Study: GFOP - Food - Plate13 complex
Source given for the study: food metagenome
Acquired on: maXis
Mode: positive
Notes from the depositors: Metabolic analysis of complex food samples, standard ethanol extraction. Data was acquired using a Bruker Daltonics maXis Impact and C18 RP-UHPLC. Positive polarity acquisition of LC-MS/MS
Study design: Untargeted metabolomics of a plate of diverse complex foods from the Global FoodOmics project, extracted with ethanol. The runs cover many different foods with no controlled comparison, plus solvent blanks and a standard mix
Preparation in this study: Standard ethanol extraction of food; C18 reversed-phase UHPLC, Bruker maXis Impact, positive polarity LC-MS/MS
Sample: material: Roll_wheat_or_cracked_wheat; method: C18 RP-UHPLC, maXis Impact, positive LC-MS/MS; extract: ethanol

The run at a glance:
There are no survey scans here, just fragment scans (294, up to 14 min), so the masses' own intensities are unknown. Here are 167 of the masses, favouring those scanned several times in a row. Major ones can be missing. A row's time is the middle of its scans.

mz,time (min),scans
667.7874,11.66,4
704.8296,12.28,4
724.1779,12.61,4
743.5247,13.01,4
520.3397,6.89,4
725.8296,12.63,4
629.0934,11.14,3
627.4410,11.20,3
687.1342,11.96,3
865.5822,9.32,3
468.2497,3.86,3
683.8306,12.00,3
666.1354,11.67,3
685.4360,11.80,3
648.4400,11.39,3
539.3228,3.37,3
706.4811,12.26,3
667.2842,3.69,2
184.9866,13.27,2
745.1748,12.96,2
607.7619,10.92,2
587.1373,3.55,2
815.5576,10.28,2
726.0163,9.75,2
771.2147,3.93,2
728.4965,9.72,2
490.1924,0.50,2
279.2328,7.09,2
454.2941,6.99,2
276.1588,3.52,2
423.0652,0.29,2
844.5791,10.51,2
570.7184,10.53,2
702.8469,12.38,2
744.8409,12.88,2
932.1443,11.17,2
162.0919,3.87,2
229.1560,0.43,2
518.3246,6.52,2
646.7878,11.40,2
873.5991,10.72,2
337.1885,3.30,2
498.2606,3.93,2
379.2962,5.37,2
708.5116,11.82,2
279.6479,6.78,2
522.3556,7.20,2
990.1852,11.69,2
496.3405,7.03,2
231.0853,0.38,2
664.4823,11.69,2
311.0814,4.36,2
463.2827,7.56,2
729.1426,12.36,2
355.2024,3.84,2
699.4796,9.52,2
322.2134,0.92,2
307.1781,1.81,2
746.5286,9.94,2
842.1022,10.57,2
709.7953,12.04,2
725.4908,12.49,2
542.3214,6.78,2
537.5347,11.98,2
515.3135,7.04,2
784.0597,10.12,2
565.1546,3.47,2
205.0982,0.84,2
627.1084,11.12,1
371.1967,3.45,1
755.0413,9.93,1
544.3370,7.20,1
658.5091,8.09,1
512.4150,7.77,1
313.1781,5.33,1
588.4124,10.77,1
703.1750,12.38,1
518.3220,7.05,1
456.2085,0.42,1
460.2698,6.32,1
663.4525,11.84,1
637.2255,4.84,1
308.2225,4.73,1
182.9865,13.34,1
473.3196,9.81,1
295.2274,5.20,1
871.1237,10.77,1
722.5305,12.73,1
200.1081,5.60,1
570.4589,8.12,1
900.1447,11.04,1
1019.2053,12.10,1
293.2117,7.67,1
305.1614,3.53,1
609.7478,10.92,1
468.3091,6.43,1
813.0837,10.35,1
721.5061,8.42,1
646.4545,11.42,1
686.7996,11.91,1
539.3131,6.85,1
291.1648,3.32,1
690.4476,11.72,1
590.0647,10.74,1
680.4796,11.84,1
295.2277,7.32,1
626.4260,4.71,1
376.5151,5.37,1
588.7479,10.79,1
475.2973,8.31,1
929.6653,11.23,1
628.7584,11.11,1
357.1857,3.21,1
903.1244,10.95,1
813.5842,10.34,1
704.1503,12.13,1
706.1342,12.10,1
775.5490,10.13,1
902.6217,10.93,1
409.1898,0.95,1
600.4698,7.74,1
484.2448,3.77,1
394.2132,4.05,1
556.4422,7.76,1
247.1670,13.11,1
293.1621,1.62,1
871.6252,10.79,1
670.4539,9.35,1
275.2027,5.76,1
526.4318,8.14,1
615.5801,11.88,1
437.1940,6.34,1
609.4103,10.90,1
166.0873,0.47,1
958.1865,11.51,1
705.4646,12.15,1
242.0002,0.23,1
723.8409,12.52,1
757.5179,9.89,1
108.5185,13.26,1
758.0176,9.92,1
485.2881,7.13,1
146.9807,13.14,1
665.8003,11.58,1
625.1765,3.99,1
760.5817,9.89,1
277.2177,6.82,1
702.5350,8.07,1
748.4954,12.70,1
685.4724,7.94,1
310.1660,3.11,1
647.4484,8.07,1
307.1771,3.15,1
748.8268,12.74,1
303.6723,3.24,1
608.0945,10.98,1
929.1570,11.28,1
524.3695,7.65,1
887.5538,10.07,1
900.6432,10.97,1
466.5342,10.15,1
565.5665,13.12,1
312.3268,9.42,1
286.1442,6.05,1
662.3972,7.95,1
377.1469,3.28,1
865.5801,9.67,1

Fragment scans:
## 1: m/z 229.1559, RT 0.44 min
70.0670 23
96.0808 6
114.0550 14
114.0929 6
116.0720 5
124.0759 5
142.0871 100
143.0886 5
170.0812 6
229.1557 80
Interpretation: Tentatively Tmap, CC(C(=O)N1CCCC1C(=O)[O-])[N+](C)(C)C (C11H21N2O3, [M]+). (p = 0.69).
Peak formulas, by exact mass: 229.1557 C11H21N2O3+ (precursor); 170.0812 C8H12NO3+ (loss of C3H9N); 142.0871 C7H12NO2+ (loss of C4H9NO); 124.0759 C7H10NO+; 116.0720 C5H10NO2+; 114.0929 C6H12NO+; 114.0550 C5H8NO2+; 96.0808 C6H10N+
Chance of each structure for C11H20N2O3 [M]+: Tmap, CC(C(=O)N1CCCC1C(=O)[O-])[N+](C)(C)C 69%; not listed 31%

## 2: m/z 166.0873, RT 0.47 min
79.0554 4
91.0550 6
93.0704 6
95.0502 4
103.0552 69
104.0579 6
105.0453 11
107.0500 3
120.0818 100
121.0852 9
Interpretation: Neutral formula C9H11NO2 ([M+H]+); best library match Phenylalanine, SMILES NC(Cc1ccccc1)C(=O)O.
Peak formulas, by exact mass: 120.0818 C8H10N+ phenylalanine immonium; 103.0552 C8H7+ (loss of CH5NO2); 95.0502 C6H7O+ (loss of C3H5NO); 93.0704 C7H9+ from *Cc1ccccc1; 91.0550 C7H7+ benzyl/tropylium; 79.0554 C6H7+ from *c1ccccc1

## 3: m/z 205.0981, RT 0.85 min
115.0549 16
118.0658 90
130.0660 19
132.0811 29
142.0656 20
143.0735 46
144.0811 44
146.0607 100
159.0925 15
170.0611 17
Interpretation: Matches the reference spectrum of Tryptophan. Formula C11H12N2O2, ion [M+H]+, structure NC(Cc1c[nH]c2ccccc12)C(=O)O. No standard was run, so an isomer is possible.
Peak formulas, by exact mass: 170.0611 C11H8NO+ (loss of H2O + NH3); 159.0925 C10H11N2+ tryptophan immonium; 146.0607 C9H8NO+ (loss of C2H5NO); 144.0811 C10H10N+ (loss of CH3NO2); 142.0656 C10H8N+ (loss of CH5NO2); 132.0811 C9H10N+ from *Cc1c[nH]c2ccccc12; 130.0660 C9H8N+ indolylmethyl (quinolinium); 118.0658 C8H8N+ from *c1c[nH]c2ccccc12; 115.0549 C9H7+ (loss of C2H6N2O2)

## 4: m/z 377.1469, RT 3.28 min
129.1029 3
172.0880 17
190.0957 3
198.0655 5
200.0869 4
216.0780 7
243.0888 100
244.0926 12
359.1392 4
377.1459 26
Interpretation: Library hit: Riboflavin; C17H20N4O6; [M+H]+; c12nc(=O)nc(O)c-1nc1cc(C)c(C)cc1n2CC(O)C(O)C(O)CO. Regioisomers cannot be ruled out by MS2.
Peak formulas, by exact mass: 377.1459 C17H21N4O6+ (precursor); 359.1392 C17H19N4O5+ (loss of H2O); 172.0880 C10H10N3+

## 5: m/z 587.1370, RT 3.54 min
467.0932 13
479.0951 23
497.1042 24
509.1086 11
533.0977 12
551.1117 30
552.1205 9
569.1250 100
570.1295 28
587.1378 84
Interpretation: Tentatively Schaftoside, O=c1cc(-c2ccc(O)cc2)oc2c(C3OCC(O)C(O)C3O)c(O)c(C3OC(CO)C(O)C(O)C3O)c(O)c12 (C26H28O14, [M+Na]+). (p = 0.59). Likely class: Flavonoids.
Peak formulas, by exact mass: 587.1378 C26H28NaO14+ (precursor); 569.1250 C26H26NaO13+ (loss of H2O); 497.1042 C23H22NaO11+ (loss of C3H6O3); 479.0951 C23H20NaO10+
Chance of each structure for C26H28O14 [M+Na]+: Schaftoside, O=c1cc(-c2ccc(O)cc2)oc2c(C3OCC(O)C(O)C3O)c(O)c(C3OC(CO)C(O)C(O)C3O)c(O)c12 59%; Isoschaftoside, O=c1cc(-c2ccc(O)cc2)oc2c(C3OC(CO)C(O)C(O)C3O)c(O)c(C3OCC(O)C(O)C3O)c(O)c12 11%; COc1ccc(-c2cc(=O)c3c(O)c(C4OCC(O)C(O)C4O)c(O)c(C4OCC(O)C(O)C4O)c3o2)cc1O 3%; not listed 27%

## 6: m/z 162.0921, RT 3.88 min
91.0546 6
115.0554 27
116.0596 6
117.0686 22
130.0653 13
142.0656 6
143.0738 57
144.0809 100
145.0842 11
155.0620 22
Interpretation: [M+H]+ of C10H11NO, probably Indole-3-ethanol, OCCc1c[nH]c2ccccc12. (p = 0.77).
Peak formulas, by exact mass: 144.0809 C10H10N+ (loss of H2O); 130.0653 C9H8N+ indolylmethyl (quinolinium); 115.0554 C9H7+ (loss of CH5NO); 91.0546 C7H7+ (loss of C3H5NO)
Chance of each structure for C10H11NO [M+H]+: Indole-3-ethanol, OCCc1c[nH]c2ccccc12 77%; not listed 23%

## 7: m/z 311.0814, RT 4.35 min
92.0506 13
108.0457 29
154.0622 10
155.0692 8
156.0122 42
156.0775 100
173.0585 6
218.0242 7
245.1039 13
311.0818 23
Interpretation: [M+H]+ of C12H14N4O4S, probably Sulfadimethoxine, COc1cc(NS(=O)(=O)c2ccc(N)cc2)nc(OC)n1. (p = 0.79). Likely class: Benzene and substituted derivatives.
Peak formulas, by exact mass: 311.0818 C12H15N4O4S+ (precursor); 245.1039 C12H13N4O2+ (loss of H2O2S); 218.0242 C6H8N3O4S+ from *S(=O)(=O)Nc1cc(OC)nc(OC)n1; 156.0775 C6H10N3O2+ from *Nc1cc(OC)nc(OC)n1; 156.0122 C6H6NO2S+ from *S(=O)(=O)c1ccc(N)cc1; 154.0622 C6H8N3O2+ from *Nc1cc(OC)nc(OC)n1; 108.0457 C6H6NO+; 92.0506 C6H6N+ from *c1ccc(N)cc1
Chance of each structure for C12H14N4O4S [M+H]+: Sulfadimethoxine, COc1cc(NS(=O)(=O)c2ccc(N)cc2)nc(OC)n1 79%; sulphamoprine, COc1cc(OC)nc(NS(=O)(=O)c2ccc(N)cc2)n1 9%; Sulfadoxine, COc1ncnc(NS(=O)(=O)c2ccc(N)cc2)c1OC 5%; not listed 7%

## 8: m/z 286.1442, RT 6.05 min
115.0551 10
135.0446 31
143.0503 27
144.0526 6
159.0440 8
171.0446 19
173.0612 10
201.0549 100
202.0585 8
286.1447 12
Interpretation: [M+H]+ of Piperine (C17H19NO3); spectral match. O=C(C=CC=Cc1ccc2c(c1)OCO2)N1CCCCC1 A positional isomer or stereoisomer could give the same spectrum.
Peak formulas, by exact mass: 286.1447 C17H20NO3+ (precursor); 201.0549 C12H9O3+ from *C(=O)C=CC=Cc1ccc2c(c1)OCO2; 173.0612 C11H9O2+ from *C=CC=Cc1ccc2c(c1)OCO2; 171.0446 C11H7O2+; 159.0440 C10H7O2+; 143.0503 C10H7O+; 135.0446 C8H7O2+; 115.0551 C9H7+

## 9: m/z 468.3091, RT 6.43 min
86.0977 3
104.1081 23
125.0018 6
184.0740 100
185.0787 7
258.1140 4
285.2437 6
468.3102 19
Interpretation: [M+H]+ of LPC 14:0, C22H46NO7P (rule-based lipid annotation). The spectrum gives chain length, not branching or attachment site.
Peak formulas, by exact mass: 468.3102 C22H47NO7P+ (precursor); 285.2437 C17H33O3+; 184.0740 C5H15NO4P+; 125.0018 C2H6O4P+; 104.1081 C5H14NO+

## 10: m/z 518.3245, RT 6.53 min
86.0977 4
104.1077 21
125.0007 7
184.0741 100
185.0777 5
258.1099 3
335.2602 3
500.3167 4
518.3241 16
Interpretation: [M+H]+ of LPC 18:3, C26H48NO7P (rule-based lipid annotation).
Peak formulas, by exact mass: 518.3241 C26H49NO7P+ (precursor); 184.0741 C5H15NO4P+; 125.0007 C2H6O4P+; 104.1077 C5H14NO+; 86.0977 C5H12N+

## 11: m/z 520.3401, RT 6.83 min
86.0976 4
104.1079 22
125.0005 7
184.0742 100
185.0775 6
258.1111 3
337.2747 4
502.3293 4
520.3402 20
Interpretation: Lipid: LPC 18:2 (C26H50NO7P, [M+H]+).
Peak formulas, by exact mass: 520.3402 C26H51NO7P+ (precursor); 502.3293 C26H49NO6P+ (loss of H2O); 184.0742 C5H15NO4P+; 125.0005 C2H6O4P+; 104.1079 C5H14NO+

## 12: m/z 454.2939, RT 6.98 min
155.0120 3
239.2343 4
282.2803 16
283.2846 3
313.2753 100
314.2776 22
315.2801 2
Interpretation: Lipid: LPE 16:0 (C21H44NO7P, [M+H]+). Branching and the place of the chain on the backbone are not determined.
Peak formulas, by exact mass: 313.2753 C19H37O3+; 282.2803 C18H36NO+

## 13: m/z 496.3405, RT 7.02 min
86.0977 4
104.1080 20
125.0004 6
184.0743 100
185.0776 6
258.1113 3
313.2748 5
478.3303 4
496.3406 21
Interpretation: Lipid: LPC 16:0 (C24H50NO7P, [M+H]+). Branching and the place of the chain on the backbone are not determined.
Peak formulas, by exact mass: 496.3406 C24H51NO7P+ (precursor); 478.3303 C24H49NO6P+ (loss of H2O); 313.2748 C19H37O3+; 184.0743 C5H15NO4P+; 125.0004 C2H6O4P+; 104.1080 C5H14NO+

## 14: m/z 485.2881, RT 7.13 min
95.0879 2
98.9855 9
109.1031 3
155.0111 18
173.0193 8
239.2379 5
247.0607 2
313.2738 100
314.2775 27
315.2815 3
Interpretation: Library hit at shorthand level: LPG 16:0 | C22H45O9P | [M+H]+.
Peak formulas, by exact mass: 313.2738 C19H37O3+; 239.2379 C16H31O+; 155.0111 C3H8O5P+; 109.1031 C8H13+

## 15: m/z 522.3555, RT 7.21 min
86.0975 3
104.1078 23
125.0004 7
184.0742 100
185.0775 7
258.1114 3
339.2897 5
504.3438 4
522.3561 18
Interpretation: Level 3: LPC 18:1 | C26H52NO7P | [M+H]+. Double-bond position and branching are not determined.
Peak formulas, by exact mass: 522.3561 C26H53NO7P+ (precursor); 504.3438 C26H51NO6P+ (loss of H2O); 339.2897 C21H39O3+; 184.0742 C5H15NO4P+; 125.0004 C2H6O4P+; 104.1078 C5H14NO+

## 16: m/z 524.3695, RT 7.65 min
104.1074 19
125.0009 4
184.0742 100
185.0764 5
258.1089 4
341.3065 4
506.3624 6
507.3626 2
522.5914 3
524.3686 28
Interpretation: Lipid: LPC 18:0 (C26H54NO7P, [M+H]+). The spectrum gives chain length, not branching or attachment site.
Peak formulas, by exact mass: 524.3686 C26H55NO7P+ (precursor); 506.3624 C26H53NO6P+ (loss of H2O); 184.0742 C5H15NO4P+; 125.0009 C2H6O4P+; 104.1074 C5H14NO+

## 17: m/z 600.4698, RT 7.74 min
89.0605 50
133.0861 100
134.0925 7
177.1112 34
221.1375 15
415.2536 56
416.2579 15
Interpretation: Likely Polidocanol, CCCCCCCCCCCCOCCOCCOCCOCCOCCOCCOCCOCCOCCO or a close isomer (C30H62O10, [M+NH4]+). (p = 0.73).
Peak formulas, by exact mass: 415.2536 C18H39O10+; 133.0861 C6H13O3+; 89.0605 C4H9O2+

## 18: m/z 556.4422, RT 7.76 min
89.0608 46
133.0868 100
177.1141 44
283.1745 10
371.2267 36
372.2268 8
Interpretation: Likely Octaethylene glycol monododecyl ether, CCCCCCCCCCCCOCCOCCOCCOCCOCCOCCOCCOCCO or a close isomer (C28H58O9, [M+NH4]+). (p = 0.75).
Peak formulas, by exact mass: 372.2268 C15H34NO9+; 371.2267 C16H35O9+; 283.1745 C12H27O7+; 177.1141 C8H17O4+; 133.0868 C6H13O3+; 89.0608 C4H9O2+

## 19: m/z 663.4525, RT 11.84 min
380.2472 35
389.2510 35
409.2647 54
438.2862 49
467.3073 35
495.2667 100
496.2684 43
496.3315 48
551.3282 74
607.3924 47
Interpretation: Likely Tris(2,4-di-tert-butylphenyl)phosphate, CC(C)(C)c1ccc(OP(=O)(Oc2ccc(C(C)(C)C)cc2C(C)(C)C)Oc2ccc(C(C)(C)C)cc2C(C)(C)C)c(C(C)(C)C)c1 or a close isomer (C42H63O4P, [M+H]+).

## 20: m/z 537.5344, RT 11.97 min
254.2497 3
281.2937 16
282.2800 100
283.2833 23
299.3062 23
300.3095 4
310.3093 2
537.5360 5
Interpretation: Tentatively N-[2-(hexadecanoylamino)ethyl]hexadecanamide, CCCCCCCCCCCCCCCC(=O)NCCNC(=O)CCCCCCCCCCCCCCC or a related isomer (C34H68N2O2, [M+H]+). (p = 0.68). Likely class: Fatty Acyls.
Peak formulas, by exact mass: 537.5360 C34H69N2O2+ (precursor); 299.3062 C18H39N2O+; 282.2800 C18H36NO+

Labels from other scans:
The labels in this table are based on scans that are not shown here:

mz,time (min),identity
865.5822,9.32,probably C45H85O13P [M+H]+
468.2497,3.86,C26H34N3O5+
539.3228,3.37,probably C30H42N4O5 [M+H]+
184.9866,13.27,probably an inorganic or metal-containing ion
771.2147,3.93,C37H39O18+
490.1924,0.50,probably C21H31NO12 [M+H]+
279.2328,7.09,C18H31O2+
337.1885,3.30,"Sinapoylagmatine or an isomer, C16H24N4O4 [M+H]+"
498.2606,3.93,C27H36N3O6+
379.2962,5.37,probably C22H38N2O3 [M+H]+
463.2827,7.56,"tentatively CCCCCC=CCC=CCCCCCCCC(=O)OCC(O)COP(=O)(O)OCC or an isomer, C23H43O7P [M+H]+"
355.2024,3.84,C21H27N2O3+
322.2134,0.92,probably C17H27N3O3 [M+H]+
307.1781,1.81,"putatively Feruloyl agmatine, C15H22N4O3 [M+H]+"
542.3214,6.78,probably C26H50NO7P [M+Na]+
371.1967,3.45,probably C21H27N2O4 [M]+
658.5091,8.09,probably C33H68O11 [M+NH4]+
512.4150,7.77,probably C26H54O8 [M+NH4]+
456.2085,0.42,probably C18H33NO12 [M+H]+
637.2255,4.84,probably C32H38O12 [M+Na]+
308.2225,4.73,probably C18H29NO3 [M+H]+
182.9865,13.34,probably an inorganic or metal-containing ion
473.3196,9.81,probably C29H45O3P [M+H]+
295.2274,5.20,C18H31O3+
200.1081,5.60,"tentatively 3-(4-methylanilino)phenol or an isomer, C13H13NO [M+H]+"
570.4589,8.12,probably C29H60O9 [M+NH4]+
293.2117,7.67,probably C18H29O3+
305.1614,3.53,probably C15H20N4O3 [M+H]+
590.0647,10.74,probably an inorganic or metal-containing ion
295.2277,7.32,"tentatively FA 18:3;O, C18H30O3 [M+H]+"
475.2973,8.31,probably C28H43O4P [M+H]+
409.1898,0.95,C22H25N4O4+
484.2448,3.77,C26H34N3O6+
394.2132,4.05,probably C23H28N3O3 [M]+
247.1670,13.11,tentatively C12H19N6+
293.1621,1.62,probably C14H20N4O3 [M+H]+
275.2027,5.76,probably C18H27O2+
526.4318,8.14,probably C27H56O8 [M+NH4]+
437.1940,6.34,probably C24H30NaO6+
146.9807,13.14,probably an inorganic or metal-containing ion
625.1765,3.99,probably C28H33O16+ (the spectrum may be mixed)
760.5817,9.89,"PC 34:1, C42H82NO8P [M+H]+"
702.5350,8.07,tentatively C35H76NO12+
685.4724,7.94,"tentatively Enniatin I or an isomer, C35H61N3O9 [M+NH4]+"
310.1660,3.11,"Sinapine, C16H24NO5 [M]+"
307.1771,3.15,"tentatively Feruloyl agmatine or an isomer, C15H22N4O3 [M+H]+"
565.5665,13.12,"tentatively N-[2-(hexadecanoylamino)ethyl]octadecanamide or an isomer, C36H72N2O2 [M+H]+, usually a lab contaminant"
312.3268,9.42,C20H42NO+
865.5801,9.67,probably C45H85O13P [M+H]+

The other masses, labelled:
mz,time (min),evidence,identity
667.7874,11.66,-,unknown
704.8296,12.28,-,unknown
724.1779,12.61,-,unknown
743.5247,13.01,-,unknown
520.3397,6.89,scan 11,"LPC 18:2, C26H50NO7P [M+H]+"
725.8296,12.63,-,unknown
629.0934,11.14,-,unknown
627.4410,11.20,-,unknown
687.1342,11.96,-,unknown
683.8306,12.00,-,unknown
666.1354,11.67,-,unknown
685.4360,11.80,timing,"probably [M+Na]+ of the molecule that gives 663.4525 (likely Tris(2,4-di-tert-butylphenyl)phosphate or an isomer), usually a lab contaminant"
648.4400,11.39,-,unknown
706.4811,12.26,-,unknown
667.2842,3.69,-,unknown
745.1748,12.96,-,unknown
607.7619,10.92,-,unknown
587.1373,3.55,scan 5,"tentatively Schaftoside, C26H28O14 [M+Na]+"
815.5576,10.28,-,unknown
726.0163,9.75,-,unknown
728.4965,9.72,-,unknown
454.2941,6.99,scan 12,"LPE 16:0, C21H44NO7P [M+H]+"
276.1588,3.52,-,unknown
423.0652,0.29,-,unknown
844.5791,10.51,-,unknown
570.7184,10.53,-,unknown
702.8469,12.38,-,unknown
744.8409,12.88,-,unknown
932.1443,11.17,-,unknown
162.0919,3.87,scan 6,"likely Indole-3-ethanol, C10H11NO [M+H]+"
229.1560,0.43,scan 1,"tentatively Tmap, C11H21N2O3 [M]+"
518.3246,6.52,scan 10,"LPC 18:3, C26H48NO7P [M+H]+"
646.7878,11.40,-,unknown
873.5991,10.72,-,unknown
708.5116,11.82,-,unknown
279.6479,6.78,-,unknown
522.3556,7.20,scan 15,"LPC 18:1, C26H52NO7P [M+H]+"
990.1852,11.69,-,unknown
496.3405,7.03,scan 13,"LPC 16:0, C24H50NO7P [M+H]+"
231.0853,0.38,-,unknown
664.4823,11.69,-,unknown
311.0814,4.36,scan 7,"likely Sulfadimethoxine, C12H14N4O4S [M+H]+, often an added standard"
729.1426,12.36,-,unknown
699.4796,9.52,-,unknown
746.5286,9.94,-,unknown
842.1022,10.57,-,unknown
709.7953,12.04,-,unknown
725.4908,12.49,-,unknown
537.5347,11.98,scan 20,"tentatively N-[2-(hexadecanoylamino)ethyl]hexadecanamide or an isomer, C34H68N2O2 [M+H]+, usually a lab contaminant"
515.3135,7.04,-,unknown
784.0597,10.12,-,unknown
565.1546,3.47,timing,probably [M+H]+ of the molecule that gives 587.1373 (tentatively Schaftoside)
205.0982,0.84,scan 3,"putatively Tryptophan, C11H12N2O2 [M+H]+"
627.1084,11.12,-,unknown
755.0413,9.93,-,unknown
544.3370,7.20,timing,probably [M+Na]+ of the molecule that gives 522.3556 (LPC 18:1)
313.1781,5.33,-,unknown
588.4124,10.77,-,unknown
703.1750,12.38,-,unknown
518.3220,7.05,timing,probably [M+Na]+ of the molecule that gives 496.3405 (LPC 16:0)
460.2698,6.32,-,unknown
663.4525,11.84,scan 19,"likely Tris(2,4-di-tert-butylphenyl)phosphate or an isomer, C42H63O4P [M+H]+, usually a lab contaminant"
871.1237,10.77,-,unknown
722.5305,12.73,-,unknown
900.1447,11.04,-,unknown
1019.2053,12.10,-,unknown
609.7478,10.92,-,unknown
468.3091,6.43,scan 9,"LPC 14:0, C22H46NO7P [M+H]+"
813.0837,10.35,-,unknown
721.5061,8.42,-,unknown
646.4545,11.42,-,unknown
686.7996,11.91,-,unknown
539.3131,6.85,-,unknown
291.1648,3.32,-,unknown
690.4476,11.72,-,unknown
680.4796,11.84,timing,"probably [M+NH4]+ of the molecule that gives 663.4525 (likely Tris(2,4-di-tert-butylphenyl)phosphate or an isomer), usually a lab contaminant"
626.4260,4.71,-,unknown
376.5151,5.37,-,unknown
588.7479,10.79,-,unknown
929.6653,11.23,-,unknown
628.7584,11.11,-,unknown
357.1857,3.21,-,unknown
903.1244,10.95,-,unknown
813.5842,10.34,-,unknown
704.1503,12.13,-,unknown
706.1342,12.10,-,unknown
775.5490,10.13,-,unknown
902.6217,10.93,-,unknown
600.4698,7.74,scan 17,"likely Polidocanol or an isomer, C30H62O10 [M+NH4]+, usually a lab contaminant"
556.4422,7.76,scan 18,"likely Octaethylene glycol monododecyl ether or an isomer, C28H58O9 [M+NH4]+, usually a lab contaminant"
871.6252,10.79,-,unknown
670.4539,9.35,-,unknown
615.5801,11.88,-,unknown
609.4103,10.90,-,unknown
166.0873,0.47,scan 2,"putatively Phenylalanine, C9H11NO2 [M+H]+"
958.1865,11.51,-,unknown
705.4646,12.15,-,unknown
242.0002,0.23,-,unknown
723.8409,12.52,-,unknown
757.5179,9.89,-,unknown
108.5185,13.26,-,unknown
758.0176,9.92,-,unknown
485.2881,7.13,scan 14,"putatively LPG 16:0, C22H45O9P [M+H]+"
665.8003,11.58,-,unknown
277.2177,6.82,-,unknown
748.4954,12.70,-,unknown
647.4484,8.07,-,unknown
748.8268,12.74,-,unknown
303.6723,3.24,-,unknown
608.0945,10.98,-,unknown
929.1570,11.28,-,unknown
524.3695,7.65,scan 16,"LPC 18:0, C26H54NO7P [M+H]+"
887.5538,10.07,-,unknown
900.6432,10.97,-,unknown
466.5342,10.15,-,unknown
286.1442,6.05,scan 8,"putatively Piperine, C17H19NO3 [M+H]+"
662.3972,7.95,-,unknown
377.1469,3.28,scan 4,"putatively Riboflavin, C17H20N4O6 [M+H]+"

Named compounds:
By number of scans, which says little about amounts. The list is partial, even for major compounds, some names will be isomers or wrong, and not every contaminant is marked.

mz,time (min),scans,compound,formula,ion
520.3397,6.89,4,LPC 18:2,C26H50NO7P,[M+H]+
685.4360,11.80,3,"likely Tris(2,4-di-tert-butylphenyl)phosphate or an isomer, usually a lab contaminant",C42H63O4P,probably [M+Na]+
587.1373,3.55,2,tentatively Schaftoside,C26H28O14,[M+Na]+
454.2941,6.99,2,LPE 16:0,C21H44NO7P,[M+H]+
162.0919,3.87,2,likely Indole-3-ethanol,C10H11NO,[M+H]+
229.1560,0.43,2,tentatively Tmap,C11H21N2O3,[M]+
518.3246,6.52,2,LPC 18:3,C26H48NO7P,[M+H]+
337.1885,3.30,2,Sinapoylagmatine or an isomer,C16H24N4O4,[M+H]+
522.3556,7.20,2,LPC 18:1,C26H52NO7P,[M+H]+
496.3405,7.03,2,LPC 16:0,C24H50NO7P,[M+H]+
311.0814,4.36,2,"likely Sulfadimethoxine, often an added standard",C12H14N4O4S,[M+H]+
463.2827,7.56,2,tentatively CCCCCC=CCC=CCCCCCCCC(=O)OCC(O)COP(=O)(O)OCC or an isomer,C23H43O7P,[M+H]+
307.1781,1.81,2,putatively Feruloyl agmatine,C15H22N4O3,[M+H]+
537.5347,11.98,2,"tentatively N-[2-(hexadecanoylamino)ethyl]hexadecanamide or an isomer, usually a lab contaminant",C34H68N2O2,[M+H]+
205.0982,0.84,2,putatively Tryptophan,C11H12N2O2,[M+H]+
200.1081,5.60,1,tentatively 3-(4-methylanilino)phenol or an isomer,C13H13NO,[M+H]+
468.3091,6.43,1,LPC 14:0,C22H46NO7P,[M+H]+
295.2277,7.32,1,tentatively FA 18:3;O,C18H30O3,[M+H]+
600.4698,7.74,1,"likely Polidocanol or an isomer, usually a lab contaminant",C30H62O10,[M+NH4]+
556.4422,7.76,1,"likely Octaethylene glycol monododecyl ether or an isomer, usually a lab contaminant",C28H58O9,[M+NH4]+
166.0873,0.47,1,putatively Phenylalanine,C9H11NO2,[M+H]+
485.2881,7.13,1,putatively LPG 16:0,C22H45O9P,[M+H]+
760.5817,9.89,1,PC 34:1,C42H82NO8P,[M+H]+
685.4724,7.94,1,tentatively Enniatin I or an isomer,C35H61N3O9,[M+NH4]+
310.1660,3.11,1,Sinapine,C16H24NO5,[M]+
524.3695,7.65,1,LPC 18:0,C26H54NO7P,[M+H]+
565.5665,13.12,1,"tentatively N-[2-(hexadecanoylamino)ethyl]octadecanamide or an isomer, usually a lab contaminant",C36H72N2O2,[M+H]+
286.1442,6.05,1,putatively Piperine,C17H19NO3,[M+H]+
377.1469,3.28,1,putatively Riboflavin,C17H20N4O6,[M+H]+